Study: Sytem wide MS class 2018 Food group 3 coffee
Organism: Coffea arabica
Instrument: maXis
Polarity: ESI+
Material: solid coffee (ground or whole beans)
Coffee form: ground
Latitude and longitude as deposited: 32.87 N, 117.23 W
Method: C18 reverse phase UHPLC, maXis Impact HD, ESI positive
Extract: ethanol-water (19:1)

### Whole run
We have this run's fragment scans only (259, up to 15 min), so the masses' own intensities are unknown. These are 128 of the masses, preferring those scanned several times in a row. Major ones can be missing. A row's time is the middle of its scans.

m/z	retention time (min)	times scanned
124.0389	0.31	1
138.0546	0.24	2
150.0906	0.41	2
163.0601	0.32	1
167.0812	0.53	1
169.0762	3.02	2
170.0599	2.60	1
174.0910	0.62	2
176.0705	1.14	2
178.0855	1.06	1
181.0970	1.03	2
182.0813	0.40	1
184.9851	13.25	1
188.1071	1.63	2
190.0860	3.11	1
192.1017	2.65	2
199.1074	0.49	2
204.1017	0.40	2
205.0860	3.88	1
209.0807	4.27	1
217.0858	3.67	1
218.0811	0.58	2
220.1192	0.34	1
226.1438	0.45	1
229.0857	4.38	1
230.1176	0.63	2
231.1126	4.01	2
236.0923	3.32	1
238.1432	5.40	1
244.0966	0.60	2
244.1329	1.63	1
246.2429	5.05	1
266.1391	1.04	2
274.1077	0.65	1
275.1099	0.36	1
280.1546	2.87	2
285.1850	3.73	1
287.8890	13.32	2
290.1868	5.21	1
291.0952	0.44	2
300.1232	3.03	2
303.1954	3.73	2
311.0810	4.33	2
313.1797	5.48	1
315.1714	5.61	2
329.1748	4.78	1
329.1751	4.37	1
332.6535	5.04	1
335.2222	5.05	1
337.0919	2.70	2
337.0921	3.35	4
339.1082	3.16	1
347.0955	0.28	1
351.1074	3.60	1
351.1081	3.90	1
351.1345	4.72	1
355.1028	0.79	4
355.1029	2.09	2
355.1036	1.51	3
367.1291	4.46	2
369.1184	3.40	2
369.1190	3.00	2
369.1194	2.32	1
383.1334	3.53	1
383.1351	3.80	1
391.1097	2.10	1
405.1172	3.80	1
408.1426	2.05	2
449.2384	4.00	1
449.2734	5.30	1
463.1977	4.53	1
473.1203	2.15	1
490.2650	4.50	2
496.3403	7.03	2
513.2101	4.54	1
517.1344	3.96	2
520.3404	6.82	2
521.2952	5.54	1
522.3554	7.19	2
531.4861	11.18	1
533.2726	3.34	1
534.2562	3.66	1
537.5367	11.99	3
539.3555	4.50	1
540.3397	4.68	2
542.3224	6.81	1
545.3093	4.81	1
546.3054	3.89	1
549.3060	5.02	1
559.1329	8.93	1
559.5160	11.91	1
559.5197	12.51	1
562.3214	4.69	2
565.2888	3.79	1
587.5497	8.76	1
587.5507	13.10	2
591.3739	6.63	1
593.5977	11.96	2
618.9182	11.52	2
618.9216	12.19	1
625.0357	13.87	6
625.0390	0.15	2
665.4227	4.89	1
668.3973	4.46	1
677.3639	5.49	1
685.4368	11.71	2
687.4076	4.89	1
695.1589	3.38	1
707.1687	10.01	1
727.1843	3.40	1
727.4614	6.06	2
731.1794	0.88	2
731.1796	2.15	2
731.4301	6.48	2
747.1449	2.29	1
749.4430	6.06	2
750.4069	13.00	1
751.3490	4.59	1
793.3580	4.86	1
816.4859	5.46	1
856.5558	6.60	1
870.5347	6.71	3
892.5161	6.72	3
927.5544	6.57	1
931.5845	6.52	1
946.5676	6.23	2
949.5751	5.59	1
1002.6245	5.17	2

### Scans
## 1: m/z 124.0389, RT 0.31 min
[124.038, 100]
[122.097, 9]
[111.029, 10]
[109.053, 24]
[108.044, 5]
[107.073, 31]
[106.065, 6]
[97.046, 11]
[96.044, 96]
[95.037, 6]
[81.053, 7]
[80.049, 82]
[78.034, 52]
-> [M+H]+ of C6H5NO2, probably nicotinic acid, O=C(O)c1cccnc1. Class: Pyridines and derivatives.
Annotated peaks:
- 78.034 C5H4N+ (CH2O2 lost)
- 80.049 C5H6N+ (CO2 lost)
- 96.044 C5H6NO+ (CO lost)
- 124.038 C6H6NO2+ (precursor)
Ranked candidates for C6H5NO2 [M+H]+:
- 0.84 nicotinic acid, O=C(O)c1cccnc1
- 0.04 1,4-dihydrofuro[3,4-b]pyrrol-6-one, O=C1OCc2cc[nH]c21
- 0.12 something else

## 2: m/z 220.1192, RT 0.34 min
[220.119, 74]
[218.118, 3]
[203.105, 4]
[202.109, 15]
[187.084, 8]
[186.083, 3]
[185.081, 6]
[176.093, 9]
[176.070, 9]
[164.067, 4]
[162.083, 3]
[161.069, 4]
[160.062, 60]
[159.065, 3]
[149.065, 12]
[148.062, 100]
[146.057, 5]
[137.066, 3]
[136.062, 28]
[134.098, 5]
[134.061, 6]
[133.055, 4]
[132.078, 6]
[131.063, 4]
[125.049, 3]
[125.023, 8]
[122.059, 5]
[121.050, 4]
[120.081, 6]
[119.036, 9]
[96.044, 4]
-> Tentatively Zeatin, CC(=CCNc1nc[nH]c2ncnc1-2)CO (C10H13N5O, [M+H]+). Class: Imidazopyrimidines.
Annotated peaks:
- 122.059 C7H8NO+ (C3H6N4 lost)
- 134.061 C8H8NO+ (C2H6N4 lost)
- 136.062 C5H6N5+ (C5H8O lost)
- 148.062 C6H6N5+ (C4H8O lost)
- 160.062 C7H6N5+ (C3H8O lost)
- 176.093 C8H10N5+ (C2H4O lost)
- 185.081 C10H9N4+ (H2O + NH3 lost)
- 202.109 C10H12N5+ (H2O lost)
- 220.119 C10H14N5O+ (precursor)
Ranked candidates for C10H13N5O [M+H]+:
- 0.51 Zeatin, CC(=CCNc1nc[nH]c2ncnc1-2)CO
- 0.07 CC1(C)OC1CNc1ncnc2nc[nH]c12 (in silico)
- 0.04 3-ethyl-1-(7H-purin-6-yl)azetidin-3-ol, CCC1(O)CN(c2ncnc3nc[nH]c23)C1
- 0.38 something else

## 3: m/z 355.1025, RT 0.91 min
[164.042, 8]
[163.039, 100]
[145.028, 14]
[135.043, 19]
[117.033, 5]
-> Level 2: Chlorogenic Acid | C16H18O9 | [M+H]+ | c1cc(O)c(O)cc1C=CC(=O)OC1CC(O)(C(=O)O)CC(O)C1O The isomer Cryptochlorogenic acid (O=C(C=Cc1ccc(O)c(O)c1)OC1C(O)CC(O)(C(=O)O)CC1O) fits about as well. Belongs to Organic oxygen compounds / Organooxygen compounds.
Annotated peaks:
- 117.033 C8H5O+
- 135.043 C8H7O2+
- 145.028 C9H5O2+
- 163.039 C9H7O3+ (C7H12O6 lost)

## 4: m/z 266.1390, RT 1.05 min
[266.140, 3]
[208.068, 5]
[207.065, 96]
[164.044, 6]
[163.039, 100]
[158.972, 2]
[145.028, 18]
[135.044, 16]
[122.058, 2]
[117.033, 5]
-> Level 2: Caffeoylcholine | C14H20NO4 | [M]+ | C[N+](C)(C)CCOC(=O)C=Cc1ccc(O)c(O)c1.
Annotated peaks:
- 117.033 C8H5O+ (C6H15NO3 lost)
- 135.044 C8H7O2+ from *C=Cc1ccc(O)c(O)c1
- 145.028 C9H5O2+
- 163.039 C9H7O3+ caffeoyl acylium
- 207.065 C11H11O4+ from *CCOC(=O)C=Cc1ccc(O)c(O)c1
- 266.140 C14H20NO4+ (precursor)

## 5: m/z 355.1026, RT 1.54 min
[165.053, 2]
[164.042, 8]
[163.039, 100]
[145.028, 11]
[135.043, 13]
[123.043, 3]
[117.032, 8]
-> Putatively Chlorogenic Acid (C16H18O9, [M+H]+): O=C(C=Cc1ccc(O)c(O)c1)OC1CC(O)(C(=O)O)CC(O)C1O Could also be Cryptochlorogenic acid (O=C(C=Cc1ccc(O)c(O)c1)OC1C(O)CC(O)(C(=O)O)CC1O).
Annotated peaks:
- 135.043 C8H7O2+
- 145.028 C9H5O2+
- 163.039 C9H7O3+ (C7H12O6 lost)

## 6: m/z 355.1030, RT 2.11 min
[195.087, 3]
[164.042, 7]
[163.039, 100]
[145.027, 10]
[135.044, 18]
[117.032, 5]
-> Neutral formula C16H18O9 ([M+H]+); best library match Chlorogenic Acid, SMILES Oc1ccc(C=CC(=O)OC2CC(O)(C(=O)O)CC(O)C2O)cc1O. Could also be Cryptochlorogenic acid (O=C(C=Cc1ccc(O)c(O)c1)OC1C(O)CC(O)(C(=O)O)CC1O).
Annotated peaks:
- 135.044 C8H7O2+
- 145.027 C9H5O2+
- 163.039 C9H7O3+ (C7H12O6 lost)

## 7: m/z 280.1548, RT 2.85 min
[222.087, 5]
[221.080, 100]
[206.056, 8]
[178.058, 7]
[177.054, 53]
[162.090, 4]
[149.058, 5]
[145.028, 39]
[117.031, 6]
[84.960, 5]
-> [M]+ of C15H22NO4, probably Feruloylcholine, COc1cc(C=CC(=O)OCC[N+](C)(C)C)ccc1O. Class: Cinnamic acids and derivatives.
Annotated peaks:
- 145.028 C9H5O2+
- 177.054 C10H9O3+ feruloyl acylium
- 221.080 C12H13O4+ from *CCOC(=O)C=Cc1ccc(O)c(OC)c1
Ranked candidates for C15H22NO4 [M]+:
- 0.77 Feruloylcholine, COc1cc(C=CC(=O)OCC[N+](C)(C)C)ccc1O
- 0.05 COc1ccc(C=CC(=O)OCC[N+](C)(C)C)cc1O
- 0.18 something else

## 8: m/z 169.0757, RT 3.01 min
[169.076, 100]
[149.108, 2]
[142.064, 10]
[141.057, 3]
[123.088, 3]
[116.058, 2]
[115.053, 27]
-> Tentatively Norharman, c1ccc2c(c1)[nH]c1cnccc12 (C11H8N2, [M+H]+).
Annotated peaks:
- 115.053 C9H7+ (C2H2N2 lost)
- 169.076 C11H9N2+ (precursor)
Ranked candidates for C11H8N2 [M+H]+:
- 0.53 Norharman, c1ccc2c(c1)[nH]c1cnccc12
- 0.04 5-Carboline, c1ccc2c(c1)[nH]c1ccncc12
- 0.43 something else

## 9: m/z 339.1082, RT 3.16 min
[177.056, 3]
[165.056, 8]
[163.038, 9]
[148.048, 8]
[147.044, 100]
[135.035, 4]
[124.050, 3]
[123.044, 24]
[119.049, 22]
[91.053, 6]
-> Tentatively 4-P-Coumaroylquinic acid, O=C(C=Cc1ccc(O)cc1)OC1C(O)CC(O)(C(=O)O)CC1O or a related isomer (C16H18O8, [M+H]+).
Annotated peaks:
- 91.053 C7H7+
- 119.049 C8H7O+
- 123.044 C7H7O2+
- 147.044 C9H7O2+ (C7H12O6 lost)
- 163.038 C9H7O3+ (C7H12O5 lost)

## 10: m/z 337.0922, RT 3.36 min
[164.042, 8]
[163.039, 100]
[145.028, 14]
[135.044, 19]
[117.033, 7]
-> C16H17O8+; most likely C16H16O8 as [M+H]+. No structure assigned. Class: Cinnamic acids and derivatives.
Annotated peaks:
- 117.033 C8H5O+
- 135.044 C8H7O2+
- 145.028 C9H5O2+ (C7H12O6 lost)
- 163.039 C9H7O3+ (C7H10O5 lost)
Ranked candidates for C16H16O8 [M+H]+:
- 0.14 Dactylifric acid, O=C(C=Cc1ccc(O)c(O)c1)OC1C=C(C(=O)O)CC(O)C1O
- 0.09 3-Caffeoylquinic acid lactone, O=C(C=Cc1ccc(O)c(O)c1)OC1CC2(O)CC(OC2=O)C1O
- 0.07 4-o-caffeoylshikimic acid, O=C(C=Cc1ccc(O)c(O)c1)OC1C(O)C=C(C(=O)O)CC1O
- 0.05 O=C(C=Cc1ccc(O)c(O)c1)OC12CC(O)C(O)C(C1)OC2=O
- 0.65 something else

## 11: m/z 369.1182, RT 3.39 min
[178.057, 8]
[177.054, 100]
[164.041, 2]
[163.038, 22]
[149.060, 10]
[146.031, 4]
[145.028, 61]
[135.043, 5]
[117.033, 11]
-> [M+H]+ of C17H20O9: 3-O-Feruloylquinic acid, COc1cc(C=CC(=O)OC2CC(O)(C(=O)O)CC(O)C2O)ccc1O, or an isomer much like it.
Annotated peaks:
- 117.033 C8H5O+
- 135.043 C8H7O2+
- 145.028 C9H5O2+
- 149.060 C9H9O2+
- 163.038 C9H7O3+
- 177.054 C10H9O3+ (C7H12O6 lost)
Ranked candidates for C17H20O9 [M+H]+:
- 0.36 3-O-Feruloylquinic acid, COc1cc(C=CC(=O)OC2CC(O)(C(=O)O)CC(O)C2O)ccc1O
- 0.08 COc1ccc(C=CC(=O)OC2CC(O)(C(=O)O)CC(O)C2O)cc1O
- 0.04 4-Feruloylquinic acid, COc1cc(C=CC(=O)OC2C(O)CC(O)(C(=O)O)CC2O)ccc1O
- 0.52 something else

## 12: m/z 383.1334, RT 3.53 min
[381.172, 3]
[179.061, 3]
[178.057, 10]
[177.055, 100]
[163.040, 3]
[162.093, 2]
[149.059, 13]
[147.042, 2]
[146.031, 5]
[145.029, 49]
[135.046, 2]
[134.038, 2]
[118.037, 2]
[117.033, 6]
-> Tentatively Methyl 3-O-feruloylquinate, COC(=O)C1(O)CC(O)C(O)C(OC(=O)C=Cc2ccc(O)c(OC)c2)C1 or a related isomer (C18H22O9, [M+H]+).
Annotated peaks:
- 117.033 C8H5O+
- 145.029 C9H5O2+
- 149.059 C9H9O2+
- 177.055 C10H9O3+
Ranked candidates for C18H22O9 [M+H]+:
- 0.20 Methyl 3-O-feruloylquinate, COC(=O)C1(O)CC(O)C(O)C(OC(=O)C=Cc2ccc(O)c(OC)c2)C1
- 0.11 COC(=O)C1(O)CC(O)C(OC(=O)C=Cc2ccc(O)c(OC)c2)C(O)C1
- 0.69 something else

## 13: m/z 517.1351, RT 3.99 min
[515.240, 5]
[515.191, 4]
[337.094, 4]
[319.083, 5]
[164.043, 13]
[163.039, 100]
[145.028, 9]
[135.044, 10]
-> [M+H]+ of C25H24O12: Isochlorogenic acid A, O=C(C=Cc1ccc(O)c(O)c1)OC1CC(O)(C(=O)O)CC(OC(=O)C=Cc2ccc(O)c(O)c2)C1O, or an isomer much like it. Class: Organooxygen compounds.
Annotated peaks:
- 135.044 C8H7O2+
- 145.028 C9H5O2+
- 163.039 C9H7O3+
Ranked candidates for C25H24O12 [M+H]+:
- 0.41 Isochlorogenic acid A, O=C(C=Cc1ccc(O)c(O)c1)OC1CC(O)(C(=O)O)CC(OC(=O)C=Cc2ccc(O)c(O)c2)C1O
- 0.17 3,4-di-O-caffeoylquinic acid, O=C(C=Cc1ccc(O)c(O)c1)OC1CC(O)(C(=O)O)CC(O)C1OC(=O)C=Cc1ccc(O)c(O)c1
- 0.13 Cynarin, O=C(C=Cc1ccc(O)c(O)c1)OC1CC(OC(=O)C=Cc2ccc(O)c(O)c2)(C(=O)O)CC(O)C1O
- 0.06 1,4-Dicaffeoylquinic acid, O=C(C=Cc1ccc(O)c(O)c1)OC1C(O)CC(OC(=O)C=Cc2ccc(O)c(O)c2)(C(=O)O)CC1O
- 0.23 something else

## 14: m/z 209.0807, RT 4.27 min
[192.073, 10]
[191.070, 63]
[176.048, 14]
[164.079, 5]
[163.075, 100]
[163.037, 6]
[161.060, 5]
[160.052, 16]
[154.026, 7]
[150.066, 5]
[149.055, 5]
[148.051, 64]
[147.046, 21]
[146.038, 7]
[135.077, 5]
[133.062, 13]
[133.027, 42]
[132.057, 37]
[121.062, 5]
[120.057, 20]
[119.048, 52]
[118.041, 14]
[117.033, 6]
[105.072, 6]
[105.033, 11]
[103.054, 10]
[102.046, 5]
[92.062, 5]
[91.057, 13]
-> [M+H]+, C11H12O4, COc1ccc(C=CC(=O)O)cc1OC, 3,4-Dimethoxycinnamic acid [level 2] Isomers are not excluded. Compound class: Phenylpropanoids and polyketides / Cinnamic acids and derivatives.
Annotated peaks:
- 103.054 C8H7+ (C3H6O4 lost)
- 105.033 C7H5O+ (C4H8O3 lost)
- 117.033 C8H5O+ (C3H8O3 lost)
- 118.041 C8H6O+•
- 119.048 C8H7O+ (C3H6O3 lost)
- 120.057 C8H8O+•
- 132.057 C9H8O+•
- 133.027 C8H5O2+ (C3H8O2 lost)
- 148.051 C9H8O2+•
- 160.052 C10H8O2+•
- 163.037 C9H7O3+ caffeoyl acylium
- 163.075 C10H11O2+ (CH2O2 lost)
- 191.070 C11H11O3+ (H2O lost)

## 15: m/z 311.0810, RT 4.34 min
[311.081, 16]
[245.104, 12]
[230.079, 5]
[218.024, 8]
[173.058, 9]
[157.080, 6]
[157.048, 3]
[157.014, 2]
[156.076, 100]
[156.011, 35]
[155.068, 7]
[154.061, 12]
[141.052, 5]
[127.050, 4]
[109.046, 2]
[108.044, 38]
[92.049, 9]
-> [M+H]+ of C12H14N4O4S, probably Sulfadimethoxine, COc1cc(NS(=O)(=O)c2ccc(N)cc2)nc(OC)n1. Class: Benzene and substituted derivatives.
Annotated peaks:
- 92.049 C6H6N+ from *c1ccc(N)cc1
- 108.044 C6H6NO+
- 154.061 C6H8N3O2+ from *Nc1cc(OC)nc(OC)n1
- 156.011 C6H6NO2S+ from *S(=O)(=O)c1ccc(N)cc1
- 156.076 C6H10N3O2+ from *Nc1cc(OC)nc(OC)n1
- 218.024 C6H8N3O4S+ from *S(=O)(=O)Nc1cc(OC)nc(OC)n1
- 245.104 C12H13N4O2+ (H2O2S lost)
- 311.081 C12H15N4O4S+ (precursor)
Ranked candidates for C12H14N4O4S [M+H]+:
- 0.79 Sulfadimethoxine, COc1cc(NS(=O)(=O)c2ccc(N)cc2)nc(OC)n1
- 0.09 sulphamoprine, COc1cc(OC)nc(NS(=O)(=O)c2ccc(N)cc2)n1
- 0.05 Sulfadoxine, COc1ncnc(NS(=O)(=O)c2ccc(N)cc2)c1OC
- 0.07 something else

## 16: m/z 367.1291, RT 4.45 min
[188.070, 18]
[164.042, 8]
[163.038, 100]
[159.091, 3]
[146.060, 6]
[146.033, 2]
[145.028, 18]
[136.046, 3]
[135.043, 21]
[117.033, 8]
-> N-Caffeoyltryptophan, C20H18N2O5, [M+H]+, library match (level 2). SMILES O=C(C=Cc1ccc(O)c(O)c1)NC(Cc1c[nH]c2ccccc12)C(=O)O Stereochemistry is not determined. Belongs to Carboxylic acids and derivatives.
Annotated peaks:
- 117.033 C8H5O+
- 135.043 C8H7O2+ from *C=Cc1ccc(O)c(O)c1
- 145.028 C9H5O2+
- 146.060 C9H8NO+
- 159.091 C10H11N2+ tryptophan immonium
- 163.038 C9H7O3+ caffeoyl acylium
- 188.070 C11H10NO2+ from *C(Cc1c[nH]c2ccccc12)C(=O)O

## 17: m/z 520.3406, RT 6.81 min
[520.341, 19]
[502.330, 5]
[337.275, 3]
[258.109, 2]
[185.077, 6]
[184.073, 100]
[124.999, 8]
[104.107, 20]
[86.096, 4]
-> [M+H]+ of LPC 18:2, C26H50NO7P (rule-based lipid annotation). The chain is known only by its carbons and double bonds.
Annotated peaks:
- 104.107 C5H14NO+
- 124.999 C2H6O4P+
- 184.073 C5H15NO4P+
- 502.330 C26H49NO6P+ (H2O lost)
- 520.341 C26H51NO7P+ (precursor)

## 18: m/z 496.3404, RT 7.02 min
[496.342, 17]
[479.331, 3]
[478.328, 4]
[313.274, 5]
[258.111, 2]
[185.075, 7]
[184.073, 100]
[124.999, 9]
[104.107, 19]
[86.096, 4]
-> LPC 16:0, C24H50NO7P, [M+H]+; lysophosphatidylcholine by its class-specific fragments. The spectrum gives chain length, not branching or attachment site.
Annotated peaks:
- 86.096 C5H12N+
- 104.107 C5H14NO+
- 124.999 C2H6O4P+
- 184.073 C5H15NO4P+
- 313.274 C19H37O3+ (C5H14NO4P lost)
- 496.342 C24H51NO7P+ (precursor)

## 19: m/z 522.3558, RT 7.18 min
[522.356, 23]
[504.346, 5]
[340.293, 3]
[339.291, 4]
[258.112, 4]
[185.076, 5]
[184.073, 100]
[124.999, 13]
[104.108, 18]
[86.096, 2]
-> [M+H]+ of LPC 18:1, C26H52NO7P (rule-based lipid annotation). The chain is known only by its carbons and double bonds.
Annotated peaks:
- 104.108 C5H14NO+
- 124.999 C2H6O4P+
- 184.073 C5H15NO4P+
- 504.346 C26H51NO6P+ (H2O lost)
- 522.356 C26H53NO7P+ (precursor)

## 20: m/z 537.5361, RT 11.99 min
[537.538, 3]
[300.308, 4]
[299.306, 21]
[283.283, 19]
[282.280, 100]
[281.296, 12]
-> Tentatively N-[2-(hexadecanoylamino)ethyl]hexadecanamide, CCCCCCCCCCCCCCCC(=O)NCCNC(=O)CCCCCCCCCCCCCCC or a related isomer (C34H68N2O2, [M+H]+). Class: Fatty Acyls.
Annotated peaks:
- 282.280 C18H36NO+
- 299.306 C18H39N2O+
- 537.538 C34H69N2O2+ (precursor)

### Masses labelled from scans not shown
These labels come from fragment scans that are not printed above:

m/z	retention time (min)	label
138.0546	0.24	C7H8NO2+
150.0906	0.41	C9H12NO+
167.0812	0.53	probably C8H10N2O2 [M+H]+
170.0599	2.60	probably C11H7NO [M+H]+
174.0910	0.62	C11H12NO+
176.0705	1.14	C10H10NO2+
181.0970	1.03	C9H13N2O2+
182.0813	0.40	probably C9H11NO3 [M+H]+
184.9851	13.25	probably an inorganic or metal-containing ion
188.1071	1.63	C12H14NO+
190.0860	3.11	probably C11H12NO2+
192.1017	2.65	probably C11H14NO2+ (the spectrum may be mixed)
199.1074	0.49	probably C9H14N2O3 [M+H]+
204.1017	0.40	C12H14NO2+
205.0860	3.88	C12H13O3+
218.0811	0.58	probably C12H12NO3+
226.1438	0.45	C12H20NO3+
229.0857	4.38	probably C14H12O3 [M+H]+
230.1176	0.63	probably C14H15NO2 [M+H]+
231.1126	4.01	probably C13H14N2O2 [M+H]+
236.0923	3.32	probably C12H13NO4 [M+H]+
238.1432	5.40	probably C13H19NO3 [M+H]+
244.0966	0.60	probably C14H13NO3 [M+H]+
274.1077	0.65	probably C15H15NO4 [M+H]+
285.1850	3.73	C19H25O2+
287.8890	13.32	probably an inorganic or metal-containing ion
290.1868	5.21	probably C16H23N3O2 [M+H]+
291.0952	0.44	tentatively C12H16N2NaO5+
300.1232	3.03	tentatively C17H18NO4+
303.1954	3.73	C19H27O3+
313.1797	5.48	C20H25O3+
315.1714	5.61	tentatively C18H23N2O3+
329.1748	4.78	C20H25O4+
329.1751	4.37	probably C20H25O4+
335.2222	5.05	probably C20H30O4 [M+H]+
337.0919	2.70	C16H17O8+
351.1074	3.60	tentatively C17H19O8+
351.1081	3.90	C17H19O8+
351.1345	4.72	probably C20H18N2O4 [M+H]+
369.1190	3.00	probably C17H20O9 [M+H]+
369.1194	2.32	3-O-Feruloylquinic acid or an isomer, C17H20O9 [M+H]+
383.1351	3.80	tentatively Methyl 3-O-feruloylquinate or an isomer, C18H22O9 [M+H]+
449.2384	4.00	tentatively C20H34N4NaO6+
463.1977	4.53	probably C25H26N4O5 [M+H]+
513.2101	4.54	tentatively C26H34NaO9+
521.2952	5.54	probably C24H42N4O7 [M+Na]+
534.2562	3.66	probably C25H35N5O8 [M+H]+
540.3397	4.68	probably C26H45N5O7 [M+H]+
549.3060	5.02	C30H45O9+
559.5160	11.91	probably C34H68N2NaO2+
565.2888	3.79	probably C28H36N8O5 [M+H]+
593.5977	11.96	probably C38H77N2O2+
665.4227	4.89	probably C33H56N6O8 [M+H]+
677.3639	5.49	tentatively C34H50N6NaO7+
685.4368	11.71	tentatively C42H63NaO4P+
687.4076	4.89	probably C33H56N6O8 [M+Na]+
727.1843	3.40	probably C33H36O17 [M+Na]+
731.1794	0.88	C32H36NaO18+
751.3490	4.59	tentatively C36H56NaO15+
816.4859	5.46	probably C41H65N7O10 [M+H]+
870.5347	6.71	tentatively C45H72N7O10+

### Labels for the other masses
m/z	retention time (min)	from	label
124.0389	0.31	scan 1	likely nicotinic acid, C6H5NO2 [M+H]+
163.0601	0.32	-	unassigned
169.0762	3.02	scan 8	tentatively Norharman, C11H8N2 [M+H]+
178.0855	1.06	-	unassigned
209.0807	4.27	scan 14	putatively 3,4-Dimethoxycinnamic acid, C11H12O4 [M+H]+
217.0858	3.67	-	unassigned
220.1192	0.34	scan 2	tentatively Zeatin, C10H13N5O [M+H]+
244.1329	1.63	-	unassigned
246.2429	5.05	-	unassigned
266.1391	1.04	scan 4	putatively Caffeoylcholine, C14H20NO4 [M]+
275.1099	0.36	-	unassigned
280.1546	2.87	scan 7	likely Feruloylcholine, C15H22NO4 [M]+
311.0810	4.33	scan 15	likely Sulfadimethoxine, C12H14N4O4S [M+H]+, often an added standard
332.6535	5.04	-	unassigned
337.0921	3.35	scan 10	probably C16H16O8 [M+H]+
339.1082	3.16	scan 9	tentatively 4-P-Coumaroylquinic acid or an isomer, C16H18O8 [M+H]+
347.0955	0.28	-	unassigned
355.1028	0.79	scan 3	putatively Chlorogenic Acid or an isomer, C16H18O9 [M+H]+
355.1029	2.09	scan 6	putatively Chlorogenic Acid or an isomer, C16H18O9 [M+H]+
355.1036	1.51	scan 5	putatively Chlorogenic Acid or an isomer, C16H18O9 [M+H]+
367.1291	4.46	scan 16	putatively N-Caffeoyltryptophan, C20H18N2O5 [M+H]+
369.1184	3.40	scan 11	3-O-Feruloylquinic acid or an isomer, C17H20O9 [M+H]+
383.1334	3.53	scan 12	tentatively Methyl 3-O-feruloylquinate or an isomer, C18H22O9 [M+H]+
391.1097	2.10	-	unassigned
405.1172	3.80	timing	probably [M+Na]+ of the molecule that gives 383.1351 (tentatively Methyl 3-O-feruloylquinate or an isomer)
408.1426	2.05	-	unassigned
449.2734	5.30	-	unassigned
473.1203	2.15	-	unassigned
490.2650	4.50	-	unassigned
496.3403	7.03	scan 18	LPC 16:0, C24H50NO7P [M+H]+
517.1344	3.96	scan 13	Isochlorogenic acid A or an isomer, C25H24O12 [M+H]+
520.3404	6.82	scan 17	LPC 18:2, C26H50NO7P [M+H]+
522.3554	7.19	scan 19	LPC 18:1, C26H52NO7P [M+H]+
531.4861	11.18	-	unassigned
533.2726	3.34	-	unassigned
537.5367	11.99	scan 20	tentatively N-[2-(hexadecanoylamino)ethyl]hexadecanamide or an isomer, C34H68N2O2 [M+H]+, usually a lab contaminant
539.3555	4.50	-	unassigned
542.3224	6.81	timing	probably [M+Na]+ of the molecule that gives 520.3404 (LPC 18:2)
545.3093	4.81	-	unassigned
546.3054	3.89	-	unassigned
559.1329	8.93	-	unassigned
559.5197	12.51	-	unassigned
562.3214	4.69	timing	probably [M+Na]+ of the molecule that gives 540.3397 (C26H45N5O7)
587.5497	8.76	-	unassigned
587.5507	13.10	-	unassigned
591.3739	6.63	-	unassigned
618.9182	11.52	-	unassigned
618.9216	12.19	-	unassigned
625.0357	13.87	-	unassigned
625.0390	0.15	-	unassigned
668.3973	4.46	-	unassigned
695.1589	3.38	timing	probably [2M+Na]+ of the molecule that gives 337.0921 (C16H16O8)
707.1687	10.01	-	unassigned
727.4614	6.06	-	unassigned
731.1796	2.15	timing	probably [2M+Na]+ of the molecule that gives 355.1029 (putatively Chlorogenic Acid or an isomer)
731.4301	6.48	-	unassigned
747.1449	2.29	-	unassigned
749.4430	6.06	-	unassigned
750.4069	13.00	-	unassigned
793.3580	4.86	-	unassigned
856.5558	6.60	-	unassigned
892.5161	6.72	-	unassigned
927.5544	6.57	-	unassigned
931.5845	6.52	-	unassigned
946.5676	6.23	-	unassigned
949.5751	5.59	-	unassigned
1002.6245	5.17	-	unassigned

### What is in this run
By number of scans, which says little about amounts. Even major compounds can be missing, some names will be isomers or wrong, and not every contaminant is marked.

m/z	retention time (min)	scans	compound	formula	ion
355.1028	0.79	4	putatively Chlorogenic Acid or an isomer	C16H18O9	[M+H]+
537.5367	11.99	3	tentatively N-[2-(hexadecanoylamino)ethyl]hexadecanamide or an isomer, usually a lab contaminant	C34H68N2O2	[M+H]+
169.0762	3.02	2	tentatively Norharman	C11H8N2	[M+H]+
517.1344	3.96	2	Isochlorogenic acid A or an isomer	C25H24O12	[M+H]+
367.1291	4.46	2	putatively N-Caffeoyltryptophan	C20H18N2O5	[M+H]+
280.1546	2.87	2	likely Feruloylcholine	C15H22NO4	[M]+
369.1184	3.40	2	3-O-Feruloylquinic acid or an isomer	C17H20O9	[M+H]+
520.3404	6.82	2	LPC 18:2	C26H50NO7P	[M+H]+
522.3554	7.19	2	LPC 18:1	C26H52NO7P	[M+H]+
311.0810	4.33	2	likely Sulfadimethoxine, often an added standard	C12H14N4O4S	[M+H]+
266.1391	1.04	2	putatively Caffeoylcholine	C14H20NO4	[M]+
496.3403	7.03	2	LPC 16:0	C24H50NO7P	[M+H]+
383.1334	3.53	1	tentatively Methyl 3-O-feruloylquinate or an isomer	C18H22O9	[M+H]+
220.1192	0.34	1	tentatively Zeatin	C10H13N5O	[M+H]+
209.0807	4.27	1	putatively 3,4-Dimethoxycinnamic acid	C11H12O4	[M+H]+
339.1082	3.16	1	tentatively 4-P-Coumaroylquinic acid or an isomer	C16H18O8	[M+H]+
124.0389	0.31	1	likely nicotinic acid	C6H5NO2	[M+H]+